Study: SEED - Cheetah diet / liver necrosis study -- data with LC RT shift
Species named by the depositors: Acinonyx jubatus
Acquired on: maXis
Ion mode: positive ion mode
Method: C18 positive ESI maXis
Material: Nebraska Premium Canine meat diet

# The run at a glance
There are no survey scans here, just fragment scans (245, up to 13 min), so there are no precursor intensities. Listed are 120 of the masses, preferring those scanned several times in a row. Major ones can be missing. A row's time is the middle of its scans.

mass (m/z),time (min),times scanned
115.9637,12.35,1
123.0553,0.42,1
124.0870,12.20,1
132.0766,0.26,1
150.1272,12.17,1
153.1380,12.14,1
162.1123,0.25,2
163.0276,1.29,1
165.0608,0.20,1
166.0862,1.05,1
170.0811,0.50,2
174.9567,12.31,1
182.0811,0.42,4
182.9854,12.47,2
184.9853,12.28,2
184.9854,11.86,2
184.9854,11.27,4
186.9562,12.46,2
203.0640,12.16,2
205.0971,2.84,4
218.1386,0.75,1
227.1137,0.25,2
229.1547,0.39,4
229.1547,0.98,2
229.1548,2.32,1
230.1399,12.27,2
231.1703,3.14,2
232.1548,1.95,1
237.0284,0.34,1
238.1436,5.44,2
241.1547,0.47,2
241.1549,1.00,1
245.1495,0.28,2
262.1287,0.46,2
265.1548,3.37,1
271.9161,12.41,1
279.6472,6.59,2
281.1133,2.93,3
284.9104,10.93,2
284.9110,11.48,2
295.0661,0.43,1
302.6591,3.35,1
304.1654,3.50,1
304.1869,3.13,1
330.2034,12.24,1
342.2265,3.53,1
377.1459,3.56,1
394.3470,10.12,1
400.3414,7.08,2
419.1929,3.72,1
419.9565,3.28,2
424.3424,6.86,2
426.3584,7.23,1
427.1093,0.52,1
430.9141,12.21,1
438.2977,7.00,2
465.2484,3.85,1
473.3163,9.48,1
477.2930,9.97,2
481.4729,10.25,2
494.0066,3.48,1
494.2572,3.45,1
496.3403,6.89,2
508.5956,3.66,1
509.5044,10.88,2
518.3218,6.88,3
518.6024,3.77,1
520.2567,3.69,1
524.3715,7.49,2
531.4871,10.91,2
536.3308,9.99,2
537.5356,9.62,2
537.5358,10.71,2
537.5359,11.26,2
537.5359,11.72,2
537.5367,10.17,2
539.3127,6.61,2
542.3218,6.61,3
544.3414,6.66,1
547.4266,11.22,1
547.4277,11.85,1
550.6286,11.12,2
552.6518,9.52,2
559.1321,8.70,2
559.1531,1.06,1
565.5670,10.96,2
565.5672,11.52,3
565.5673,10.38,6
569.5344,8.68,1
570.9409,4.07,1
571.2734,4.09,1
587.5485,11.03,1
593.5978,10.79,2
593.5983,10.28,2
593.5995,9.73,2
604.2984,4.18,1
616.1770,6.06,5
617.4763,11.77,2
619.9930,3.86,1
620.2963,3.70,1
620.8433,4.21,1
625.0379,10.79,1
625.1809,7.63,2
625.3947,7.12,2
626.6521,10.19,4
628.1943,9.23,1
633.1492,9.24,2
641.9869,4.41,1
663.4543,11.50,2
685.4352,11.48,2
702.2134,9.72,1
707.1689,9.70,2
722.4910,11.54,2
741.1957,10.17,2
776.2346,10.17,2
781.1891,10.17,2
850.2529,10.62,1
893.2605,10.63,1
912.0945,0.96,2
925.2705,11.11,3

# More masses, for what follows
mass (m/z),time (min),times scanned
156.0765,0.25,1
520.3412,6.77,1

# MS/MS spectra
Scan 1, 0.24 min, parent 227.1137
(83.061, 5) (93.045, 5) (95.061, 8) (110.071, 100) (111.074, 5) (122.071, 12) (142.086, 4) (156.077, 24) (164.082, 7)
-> C9H14N4O3, seen as [M+H]+. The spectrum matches Carnosine, NCCC(O)=NC(Cc1cnc[nH]1)C(=O)O (MSI level 2). (Organic acids and derivatives > Peptidomimetics).
Assigned peaks:
m/z 83.061 C4H7N2+ (piece *Cc1cnc[nH]1)
m/z 93.045 C5H5N2+
m/z 95.061 C5H7N2+
m/z 110.071 C5H8N3+ histidine immonium
m/z 122.071 C6H8N3+
m/z 156.077 C6H10N3O2+ (loss of C3H5NO)
m/z 164.082 C8H10N3O+ (loss of CH5NO2)

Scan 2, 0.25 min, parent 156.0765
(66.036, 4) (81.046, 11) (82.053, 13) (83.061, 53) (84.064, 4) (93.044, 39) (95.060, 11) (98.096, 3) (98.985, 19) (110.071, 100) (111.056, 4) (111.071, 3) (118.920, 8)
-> Putatively histidine (C6H9N3O2, [M+H]+): NC(Cc1cnc[nH]1)C(=O)O. Compound class: Organic acids and derivatives / Carboxylic acids and derivatives.
Assigned peaks:
m/z 81.046 C4H5N2+ (piece *Cc1cnc[nH]1)
m/z 83.061 C4H7N2+ (piece *Cc1cnc[nH]1)
m/z 93.044 C5H5N2+ (loss of CH5NO2)
m/z 95.060 C5H7N2+ (loss of CH3NO2)
m/z 110.071 C5H8N3+ histidine immonium
m/z 111.056 C5H7N2O+ (loss of CH3NO)

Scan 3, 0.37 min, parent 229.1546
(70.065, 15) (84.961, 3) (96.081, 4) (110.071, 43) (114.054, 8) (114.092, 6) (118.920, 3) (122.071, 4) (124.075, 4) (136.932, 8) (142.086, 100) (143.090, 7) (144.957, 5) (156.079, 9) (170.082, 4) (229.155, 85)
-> [M]+ of C11H21N2O3, probably Tmap, CC(C(=O)N1CCCC1C(=O)[O-])[N+](C)(C)C. (p = 0.77).
Assigned peaks:
m/z 70.065 C4H8N+ pyrrolinium (proline/pyrrolidine immonium)
m/z 114.054 C5H8NO2+
m/z 114.092 C6H12NO+
m/z 142.086 C7H12NO2+ (loss of C4H9NO)
m/z 229.155 C11H21N2O3+ (precursor)
Ranked candidates for C11H20N2O3 [M]+:
Tmap, CC(C(=O)N1CCCC1C(=O)[O-])[N+](C)(C)C, p=77%
other, p=23%

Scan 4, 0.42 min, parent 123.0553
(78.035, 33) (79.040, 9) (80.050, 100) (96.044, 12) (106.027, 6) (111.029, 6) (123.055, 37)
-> [M+H]+ of C6H6N2O: Nicotinamide, NC(=O)c1cccnc1. (p = 0.91).
Assigned peaks:
m/z 78.035 C5H4N+ (loss of CH3NO)
m/z 80.050 C5H6N+ (loss of HNCO)
m/z 96.044 C5H6NO+ (loss of HCN)
m/z 123.055 C6H7N2O+ (precursor)
Ranked candidates for C6H6N2O [M+H]+:
Nicotinamide, NC(=O)c1cccnc1, p=91%
other, p=9%

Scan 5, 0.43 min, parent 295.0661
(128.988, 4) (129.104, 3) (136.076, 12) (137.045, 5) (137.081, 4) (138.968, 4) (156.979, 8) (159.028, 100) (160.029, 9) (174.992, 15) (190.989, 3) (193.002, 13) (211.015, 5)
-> [2M+Na]+ of C5H4N4O, probably Hypoxanthine, Oc1ncnc2nc[nH]c12. This ion alone may not settle the call. (p = 0.71).
Assigned peaks:
m/z 137.045 C5H5N4O+
m/z 159.028 C5H4N4NaO+

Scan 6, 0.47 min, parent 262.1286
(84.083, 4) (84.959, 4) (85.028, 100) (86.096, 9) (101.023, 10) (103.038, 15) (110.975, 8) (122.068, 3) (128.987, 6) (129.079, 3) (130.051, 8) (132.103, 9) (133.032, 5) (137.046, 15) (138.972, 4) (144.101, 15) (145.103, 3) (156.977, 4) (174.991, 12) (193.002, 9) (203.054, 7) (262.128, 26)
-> Level 3: CAR 4:1;O2 | C11H19NO6 | [M+H]+. The places of the oxygens and of any double bond are not determined.
Assigned peaks:
m/z 85.028 C4H5O2+
m/z 86.096 C5H12N+
m/z 101.023 C4H5O3+
m/z 103.038 C4H7O3+
m/z 132.103 C6H14NO2+
m/z 137.046 C7H7NO2+•
m/z 203.054 C8H11O6+ (loss of C3H9N)
m/z 262.128 C11H20NO6+ (precursor)

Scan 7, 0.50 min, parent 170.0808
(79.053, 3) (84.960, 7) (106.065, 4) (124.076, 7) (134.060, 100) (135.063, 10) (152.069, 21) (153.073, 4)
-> pyridoxine, C8H11NO3, [M+H]+, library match (level 2). SMILES Cc1ncc(CO)c(CO)c1O.
Assigned peaks:
m/z 106.065 C7H8N+ (loss of CH2O2 + H2O)
m/z 124.076 C7H10NO+ (loss of CH2O2)
m/z 134.060 C8H8NO+ (loss of 2 H2O)

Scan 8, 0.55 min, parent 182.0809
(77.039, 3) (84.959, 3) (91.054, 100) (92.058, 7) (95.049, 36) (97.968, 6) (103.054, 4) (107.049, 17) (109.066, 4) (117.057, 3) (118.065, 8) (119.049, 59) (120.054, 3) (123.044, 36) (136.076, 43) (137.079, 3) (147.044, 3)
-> [M+H]+ of Tyrosine (C9H11NO3); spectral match. NC(Cc1ccc(O)cc1)C(=O)O. (Organic acids and derivatives / Carboxylic acids and derivatives).
Assigned peaks:
m/z 77.039 C6H5+ phenyl
m/z 91.054 C7H7+ benzyl/tropylium
m/z 95.049 C6H7O+ (piece *c1ccc(O)cc1)
m/z 103.054 C8H7+ (loss of CH5NO3)
m/z 107.049 C7H7O+ hydroxybenzyl
m/z 109.066 C7H9O+ (piece *Cc1ccc(O)cc1)
m/z 118.065 C8H8N+ (loss of CH2O2 + H2O)
m/z 119.049 C8H7O+ (loss of CH5NO2)
m/z 123.044 C7H7O2+ (loss of C2H5NO)
m/z 136.076 C8H10NO+ tyrosine immonium
m/z 147.044 C9H7O2+ (loss of H2O + NH3)

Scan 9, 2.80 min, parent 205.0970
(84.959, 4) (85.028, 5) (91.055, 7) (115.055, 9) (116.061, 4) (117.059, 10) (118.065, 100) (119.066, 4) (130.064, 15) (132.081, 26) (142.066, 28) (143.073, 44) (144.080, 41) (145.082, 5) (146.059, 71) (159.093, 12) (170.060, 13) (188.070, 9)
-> [M+H]+ of Tryptophan (C11H12N2O2); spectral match. NC(Cc1c[nH]c2ccccc12)C(=O)O.
Assigned peaks:
m/z 91.055 C7H7+
m/z 118.065 C8H8N+ (piece *c1c[nH]c2ccccc12)
m/z 130.064 C9H8N+ indolylmethyl (quinolinium)
m/z 132.081 C9H10N+ (piece *Cc1c[nH]c2ccccc12)
m/z 142.066 C10H8N+ (loss of CH5NO2)
m/z 143.073 C10H9N+•
m/z 146.059 C9H8NO+ (loss of C2H5NO)
m/z 170.060 C11H8NO+ (loss of H2O + NH3)
m/z 188.070 C11H10NO2+ (loss of NH3)

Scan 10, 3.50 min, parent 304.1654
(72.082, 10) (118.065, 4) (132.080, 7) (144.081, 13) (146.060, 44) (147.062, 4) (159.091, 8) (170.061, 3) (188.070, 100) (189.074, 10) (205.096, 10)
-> [M+H]+ of C16H21N3O3; a weak lead is Val-trp, CC(C)C(N)C(=O)NC(Cc1c[nH]c2ccccc12)C(=O)O or something close to it. (p = 0.63). Likely class: Carboxylic acids and derivatives.
Assigned peaks:
m/z 72.082 C4H10N+
m/z 132.080 C9H10N+
m/z 144.081 C10H10N+
m/z 146.060 C9H8NO+
m/z 159.091 C10H11N2+
m/z 188.070 C11H10NO2+
m/z 205.096 C11H13N2O2+ (loss of C5H9NO)

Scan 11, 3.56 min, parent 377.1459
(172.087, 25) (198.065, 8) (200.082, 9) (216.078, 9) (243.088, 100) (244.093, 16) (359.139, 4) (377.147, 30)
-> Neutral formula C17H20N4O6 ([M+H]+); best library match Riboflavin, SMILES c12nc(=O)[nH]c(=O)c-1nc1cc(C)c(C)cc1n2CC(O)C(O)C(O)CO.
Assigned peaks:
m/z 172.087 C10H10N3+
m/z 198.065 C11H8N3O+
m/z 200.082 C11H10N3O+
m/z 243.088 C12H11N4O2+ (piece *n1c2nc(=O)[nH]c(=O)c-2nc2cc(C)c(C)cc21)
m/z 377.147 C17H21N4O6+ (precursor)

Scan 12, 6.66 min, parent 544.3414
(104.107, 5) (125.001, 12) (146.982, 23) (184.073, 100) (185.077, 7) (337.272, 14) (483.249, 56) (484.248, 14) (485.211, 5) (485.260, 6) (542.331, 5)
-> Probably LPC 20:4, C28H50NO7P, as [M+H]+. This scan alone may not settle the call. (p = 0.78).
Assigned peaks:
m/z 104.107 C5H14NO+
m/z 125.001 C2H6O4P+
m/z 184.073 C5H15NO4P+
m/z 337.272 C21H37O3+

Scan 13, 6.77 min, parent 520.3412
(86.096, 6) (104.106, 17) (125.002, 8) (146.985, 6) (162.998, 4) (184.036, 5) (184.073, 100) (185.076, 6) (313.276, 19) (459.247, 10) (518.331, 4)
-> A weak lead: LPC 18:2, C26H50NO7P, [M+H]+. (p = 0.54).
Assigned peaks:
m/z 86.096 C5H12N+
m/z 104.106 C5H14NO+
m/z 146.985 C4H4O4P+
m/z 184.036 C4H11NO5P+
m/z 184.073 C5H15NO4P+

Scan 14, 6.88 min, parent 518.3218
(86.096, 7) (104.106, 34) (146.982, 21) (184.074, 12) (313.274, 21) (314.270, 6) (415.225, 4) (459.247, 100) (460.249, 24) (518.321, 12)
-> Tentative: LPC 16:0 (C24H50NO7P, [M+Na]+). Belongs to lysophosphatidylcholine.
Assigned peaks:
m/z 86.096 C5H12N+
m/z 104.106 C5H14NO+
m/z 146.982 C2H5NaO4P+
m/z 313.274 C19H37O3+
m/z 459.247 C21H41NaO7P+ (loss of C3H9N)
m/z 518.321 C24H50NNaO7P+ (precursor)

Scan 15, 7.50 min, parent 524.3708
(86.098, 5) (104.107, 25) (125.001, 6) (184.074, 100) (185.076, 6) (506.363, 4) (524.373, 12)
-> lysophosphatidylcholine; LPC 18:0; C26H54NO7P; [M+H]+.
Assigned peaks:
m/z 104.107 C5H14NO+
m/z 184.074 C5H15NO4P+
m/z 524.373 C26H55NO7P+ (precursor)

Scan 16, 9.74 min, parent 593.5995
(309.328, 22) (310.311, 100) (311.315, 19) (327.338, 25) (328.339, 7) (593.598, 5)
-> Likely CCCCCCCCCCCCCCCCCC(=O)NCCNC(=O)CCCCCCCCCCCCCCCCC or a close isomer (C38H76N2O2, [M+H]+). (p = 0.75). Likely class: Fatty Acyls.
Assigned peaks:
m/z 309.328 C20H41N2+
m/z 310.311 C20H40NO+
m/z 327.338 C20H43N2O+
m/z 593.598 C38H77N2O2+ (precursor)

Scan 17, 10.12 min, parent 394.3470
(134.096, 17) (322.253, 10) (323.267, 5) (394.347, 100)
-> [M+H]+ of C28H43N; best candidate, uncertain: DODPA, CC(C)(C)CC(C)(C)c1ccc(Nc2ccc(C(C)(C)CC(C)(C)C)cc2)cc1. (p = 0.67). Likely class: Benzene and substituted derivatives.
Assigned peaks:
m/z 134.096 C9H12N+
m/z 322.253 C23H32N+ (loss of C5H12)
m/z 394.347 C28H44N+ (precursor)
Ranked candidates for C28H43N [M+H]+:
DODPA, CC(C)(C)CC(C)(C)c1ccc(Nc2ccc(C(C)(C)CC(C)(C)C)cc2)cc1, p=67%
CCCCCC(C)(C)c1ccc(Nc2ccc(C(C)(C)CCCCC)cc2)cc1, p=12%
CCC(C)(C)C(C)(C)c1ccc(Nc2ccc(C(C)(C)C(C)(C)CC)cc2)cc1, p=4%
other, p=17%

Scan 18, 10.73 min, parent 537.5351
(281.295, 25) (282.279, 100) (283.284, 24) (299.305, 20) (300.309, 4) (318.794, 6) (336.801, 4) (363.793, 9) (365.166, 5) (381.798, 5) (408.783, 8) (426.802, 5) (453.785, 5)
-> [M+H]+ of C34H68N2O2; a weak lead is N-[2-(hexadecanoylamino)ethyl]hexadecanamide, CCCCCCCCCCCCCCCC(=O)NCCNC(=O)CCCCCCCCCCCCCCC or something close to it. (p = 0.65). Likely class: Fatty Acyls.
Assigned peaks:
m/z 281.295 C18H37N2+
m/z 282.279 C18H36NO+
m/z 299.305 C18H39N2O+

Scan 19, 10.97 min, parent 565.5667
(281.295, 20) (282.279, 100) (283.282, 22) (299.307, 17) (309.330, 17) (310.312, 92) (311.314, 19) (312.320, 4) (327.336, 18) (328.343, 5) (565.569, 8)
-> Likely N-[2-(hexadecanoylamino)ethyl]octadecanamide, CCCCCCCCCCCCCCCCCC(=O)NCCNC(=O)CCCCCCCCCCCCCCC or a close isomer (C36H72N2O2, [M+H]+). (p = 0.73). Likely class: Fatty Acyls.
Assigned peaks:
m/z 281.295 C18H37N2+
m/z 282.279 C18H36NO+
m/z 310.312 C20H40NO+
m/z 327.336 C20H43N2O+
m/z 565.569 C36H73N2O2+ (precursor)

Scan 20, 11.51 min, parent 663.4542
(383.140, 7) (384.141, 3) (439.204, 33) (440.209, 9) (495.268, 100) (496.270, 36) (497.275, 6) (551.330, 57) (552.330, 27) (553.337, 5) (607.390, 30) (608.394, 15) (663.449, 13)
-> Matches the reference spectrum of Tris(2,4-di-tert-butylphenyl)phosphate. Formula C42H63O4P, ion [M+H]+, structure CC(C)(C)c1cc(C(C)(C)C)ccc1OP(=O)(Oc1ccc(C(C)(C)C)cc1C(C)(C)C)Oc1ccc(C(C)(C)C)cc1C(C)(C)C. No standard was run, so an isomer is possible. Compound class: Organic phosphoric acids and derivatives.
Assigned peaks:
m/z 383.140 C22H24O4P+
m/z 439.204 C26H32O4P+
m/z 495.268 C30H40O4P+
m/z 551.330 C34H48O4P+
m/z 607.390 C38H56O4P+ (loss of C4H8)
m/z 663.449 C42H64O4P+ (precursor)

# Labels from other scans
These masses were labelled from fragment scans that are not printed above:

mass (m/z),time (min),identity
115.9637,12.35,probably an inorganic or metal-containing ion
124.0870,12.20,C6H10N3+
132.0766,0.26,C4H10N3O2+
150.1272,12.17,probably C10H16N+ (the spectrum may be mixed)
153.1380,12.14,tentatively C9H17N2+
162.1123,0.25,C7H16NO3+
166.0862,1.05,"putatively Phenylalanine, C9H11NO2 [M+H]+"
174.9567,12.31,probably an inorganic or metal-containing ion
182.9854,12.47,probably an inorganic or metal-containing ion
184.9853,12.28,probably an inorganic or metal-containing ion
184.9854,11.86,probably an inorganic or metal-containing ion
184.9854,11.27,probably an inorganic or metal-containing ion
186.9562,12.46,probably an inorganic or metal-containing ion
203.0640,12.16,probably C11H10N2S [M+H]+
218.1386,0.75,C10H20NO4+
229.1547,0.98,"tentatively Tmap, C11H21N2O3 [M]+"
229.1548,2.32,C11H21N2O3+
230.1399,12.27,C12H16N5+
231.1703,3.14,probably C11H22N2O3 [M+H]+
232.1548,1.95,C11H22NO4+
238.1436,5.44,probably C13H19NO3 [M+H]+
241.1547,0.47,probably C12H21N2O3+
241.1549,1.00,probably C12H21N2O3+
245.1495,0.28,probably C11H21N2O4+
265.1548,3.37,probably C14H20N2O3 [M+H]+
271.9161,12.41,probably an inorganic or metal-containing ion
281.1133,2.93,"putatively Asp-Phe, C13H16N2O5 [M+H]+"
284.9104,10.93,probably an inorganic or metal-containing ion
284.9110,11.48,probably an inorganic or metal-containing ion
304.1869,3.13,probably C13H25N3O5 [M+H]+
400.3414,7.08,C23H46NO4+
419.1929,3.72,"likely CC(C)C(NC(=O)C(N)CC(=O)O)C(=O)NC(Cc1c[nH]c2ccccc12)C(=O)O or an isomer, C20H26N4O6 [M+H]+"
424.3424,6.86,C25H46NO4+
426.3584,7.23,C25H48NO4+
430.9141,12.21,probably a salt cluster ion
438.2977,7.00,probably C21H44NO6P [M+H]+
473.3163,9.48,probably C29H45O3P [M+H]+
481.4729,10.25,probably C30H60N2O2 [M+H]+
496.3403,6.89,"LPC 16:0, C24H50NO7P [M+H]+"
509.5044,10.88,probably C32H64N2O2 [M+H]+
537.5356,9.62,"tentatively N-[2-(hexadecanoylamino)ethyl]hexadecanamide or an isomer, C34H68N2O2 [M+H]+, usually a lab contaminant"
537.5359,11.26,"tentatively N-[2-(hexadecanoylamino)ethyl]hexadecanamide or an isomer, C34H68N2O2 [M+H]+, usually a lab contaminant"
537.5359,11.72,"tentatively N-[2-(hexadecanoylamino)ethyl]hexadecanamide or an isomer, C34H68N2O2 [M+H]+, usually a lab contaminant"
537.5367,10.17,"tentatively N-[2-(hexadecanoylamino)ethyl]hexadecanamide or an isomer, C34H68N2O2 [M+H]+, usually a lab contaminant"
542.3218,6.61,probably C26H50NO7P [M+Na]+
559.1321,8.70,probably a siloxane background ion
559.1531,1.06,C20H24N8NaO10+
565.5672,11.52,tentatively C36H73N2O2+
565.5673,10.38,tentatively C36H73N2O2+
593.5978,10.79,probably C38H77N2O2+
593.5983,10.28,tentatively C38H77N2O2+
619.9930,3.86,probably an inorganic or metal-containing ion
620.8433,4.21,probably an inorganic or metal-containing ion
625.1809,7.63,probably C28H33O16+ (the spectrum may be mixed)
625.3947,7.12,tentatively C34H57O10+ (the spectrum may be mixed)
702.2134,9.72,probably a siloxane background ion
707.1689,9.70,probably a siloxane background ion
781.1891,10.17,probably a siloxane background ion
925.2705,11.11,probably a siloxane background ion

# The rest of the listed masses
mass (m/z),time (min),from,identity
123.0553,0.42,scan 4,"Nicotinamide, C6H6N2O [M+H]+"
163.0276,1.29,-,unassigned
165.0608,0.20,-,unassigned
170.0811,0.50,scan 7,"putatively pyridoxine, C8H11NO3 [M+H]+"
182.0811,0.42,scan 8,"putatively Tyrosine, C9H11NO3 [M+H]+"
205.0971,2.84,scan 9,"putatively Tryptophan, C11H12N2O2 [M+H]+"
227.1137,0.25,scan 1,"putatively Carnosine, C9H14N4O3 [M+H]+"
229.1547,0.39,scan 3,"likely Tmap, C11H21N2O3 [M]+"
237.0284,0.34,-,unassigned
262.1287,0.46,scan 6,"CAR 4:1;O2, C11H19NO6 [M+H]+"
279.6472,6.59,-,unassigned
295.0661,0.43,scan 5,"likely Hypoxanthine, C5H4N4O [2M+Na]+"
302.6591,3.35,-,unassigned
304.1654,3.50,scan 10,"tentatively Val-trp or an isomer, C16H21N3O3 [M+H]+"
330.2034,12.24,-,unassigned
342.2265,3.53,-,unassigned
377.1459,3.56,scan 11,"putatively Riboflavin, C17H20N4O6 [M+H]+"
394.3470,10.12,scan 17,"tentatively DODPA, C28H43N [M+H]+, usually a lab contaminant"
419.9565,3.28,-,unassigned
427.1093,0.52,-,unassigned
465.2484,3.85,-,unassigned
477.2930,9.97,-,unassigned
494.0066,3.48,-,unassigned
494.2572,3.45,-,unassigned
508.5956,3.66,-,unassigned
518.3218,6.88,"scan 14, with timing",probably [M+Na]+ of the molecule that gives 496.3403 (LPC 16:0)
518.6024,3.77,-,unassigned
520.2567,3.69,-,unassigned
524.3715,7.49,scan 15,"LPC 18:0, C26H54NO7P [M+H]+"
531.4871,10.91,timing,probably [M+Na]+ of the molecule that gives 509.5044 (C32H64N2O2)
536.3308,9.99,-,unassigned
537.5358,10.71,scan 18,"tentatively N-[2-(hexadecanoylamino)ethyl]hexadecanamide or an isomer, C34H68N2O2 [M+H]+, usually a lab contaminant"
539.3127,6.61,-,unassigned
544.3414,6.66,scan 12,"likely LPC 20:4, C28H50NO7P [M+H]+"
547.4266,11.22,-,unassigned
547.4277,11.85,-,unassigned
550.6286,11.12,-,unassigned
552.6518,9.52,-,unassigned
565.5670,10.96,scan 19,"likely N-[2-(hexadecanoylamino)ethyl]octadecanamide or an isomer, C36H72N2O2 [M+H]+, usually a lab contaminant"
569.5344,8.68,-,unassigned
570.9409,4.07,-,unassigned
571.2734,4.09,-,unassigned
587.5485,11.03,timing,"probably [M+Na]+ of the molecule that gives 565.5670 (likely N-[2-(hexadecanoylamino)ethyl]octadecanamide or an isomer), usually a lab contaminant"
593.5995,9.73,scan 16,"likely CCCCCCCCCCCCCCCCCC(=O)NCCNC(=O)CCCCCCCCCCCCCCCCC or an isomer, C38H76N2O2 [M+H]+, usually a lab contaminant"
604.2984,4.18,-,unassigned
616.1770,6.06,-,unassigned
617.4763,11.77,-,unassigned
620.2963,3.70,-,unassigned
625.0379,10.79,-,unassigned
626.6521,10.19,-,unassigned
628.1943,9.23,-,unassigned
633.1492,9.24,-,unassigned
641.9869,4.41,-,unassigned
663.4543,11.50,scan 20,"putatively Tris(2,4-di-tert-butylphenyl)phosphate, C42H63O4P [M+H]+, usually a lab contaminant"
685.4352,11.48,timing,"probably [M+Na]+ of the molecule that gives 663.4543 (putatively Tris(2,4-di-tert-butylphenyl)phosphate), usually a lab contaminant"
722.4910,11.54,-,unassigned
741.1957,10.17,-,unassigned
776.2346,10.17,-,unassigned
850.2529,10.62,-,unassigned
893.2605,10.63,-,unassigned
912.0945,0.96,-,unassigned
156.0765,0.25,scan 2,"putatively histidine, C6H9N3O2 [M+H]+"
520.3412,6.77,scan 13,"tentatively LPC 18:2, C26H50NO7P [M+H]+"

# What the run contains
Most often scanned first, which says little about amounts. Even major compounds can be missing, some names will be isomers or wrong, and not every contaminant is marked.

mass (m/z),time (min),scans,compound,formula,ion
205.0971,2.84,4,putatively Tryptophan,C11H12N2O2,[M+H]+
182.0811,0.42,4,putatively Tyrosine,C9H11NO3,[M+H]+
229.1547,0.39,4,likely Tmap,C11H21N2O3,[M]+
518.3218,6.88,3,LPC 16:0,C24H50NO7P,probably [M+Na]+
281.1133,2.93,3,putatively Asp-Phe,C13H16N2O5,[M+H]+
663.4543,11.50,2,"putatively Tris(2,4-di-tert-butylphenyl)phosphate, usually a lab contaminant",C42H63O4P,[M+H]+
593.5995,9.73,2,"likely CCCCCCCCCCCCCCCCCC(=O)NCCNC(=O)CCCCCCCCCCCCCCCCC or an isomer, usually a lab contaminant",C38H76N2O2,[M+H]+
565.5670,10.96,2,"likely N-[2-(hexadecanoylamino)ethyl]octadecanamide or an isomer, usually a lab contaminant",C36H72N2O2,[M+H]+
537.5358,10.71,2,"tentatively N-[2-(hexadecanoylamino)ethyl]hexadecanamide or an isomer, usually a lab contaminant",C34H68N2O2,[M+H]+
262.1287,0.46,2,CAR 4:1;O2,C11H19NO6,[M+H]+
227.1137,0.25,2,putatively Carnosine,C9H14N4O3,[M+H]+
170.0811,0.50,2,putatively pyridoxine,C8H11NO3,[M+H]+
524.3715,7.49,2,LPC 18:0,C26H54NO7P,[M+H]+
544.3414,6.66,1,likely LPC 20:4,C28H50NO7P,[M+H]+
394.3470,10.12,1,"tentatively DODPA, usually a lab contaminant",C28H43N,[M+H]+
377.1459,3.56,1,putatively Riboflavin,C17H20N4O6,[M+H]+
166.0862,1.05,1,putatively Phenylalanine,C9H11NO2,[M+H]+
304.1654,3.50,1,tentatively Val-trp or an isomer,C16H21N3O3,[M+H]+
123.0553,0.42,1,Nicotinamide,C6H6N2O,[M+H]+
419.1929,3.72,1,likely CC(C)C(NC(=O)C(N)CC(=O)O)C(=O)NC(Cc1c[nH]c2ccccc12)C(=O)O or an isomer,C20H26N4O6,[M+H]+
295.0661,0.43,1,likely Hypoxanthine,C5H4N4O,[2M+Na]+
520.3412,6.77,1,tentatively LPC 18:2,C26H50NO7P,[M+H]+
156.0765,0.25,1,putatively histidine,C6H9N3O2,[M+H]+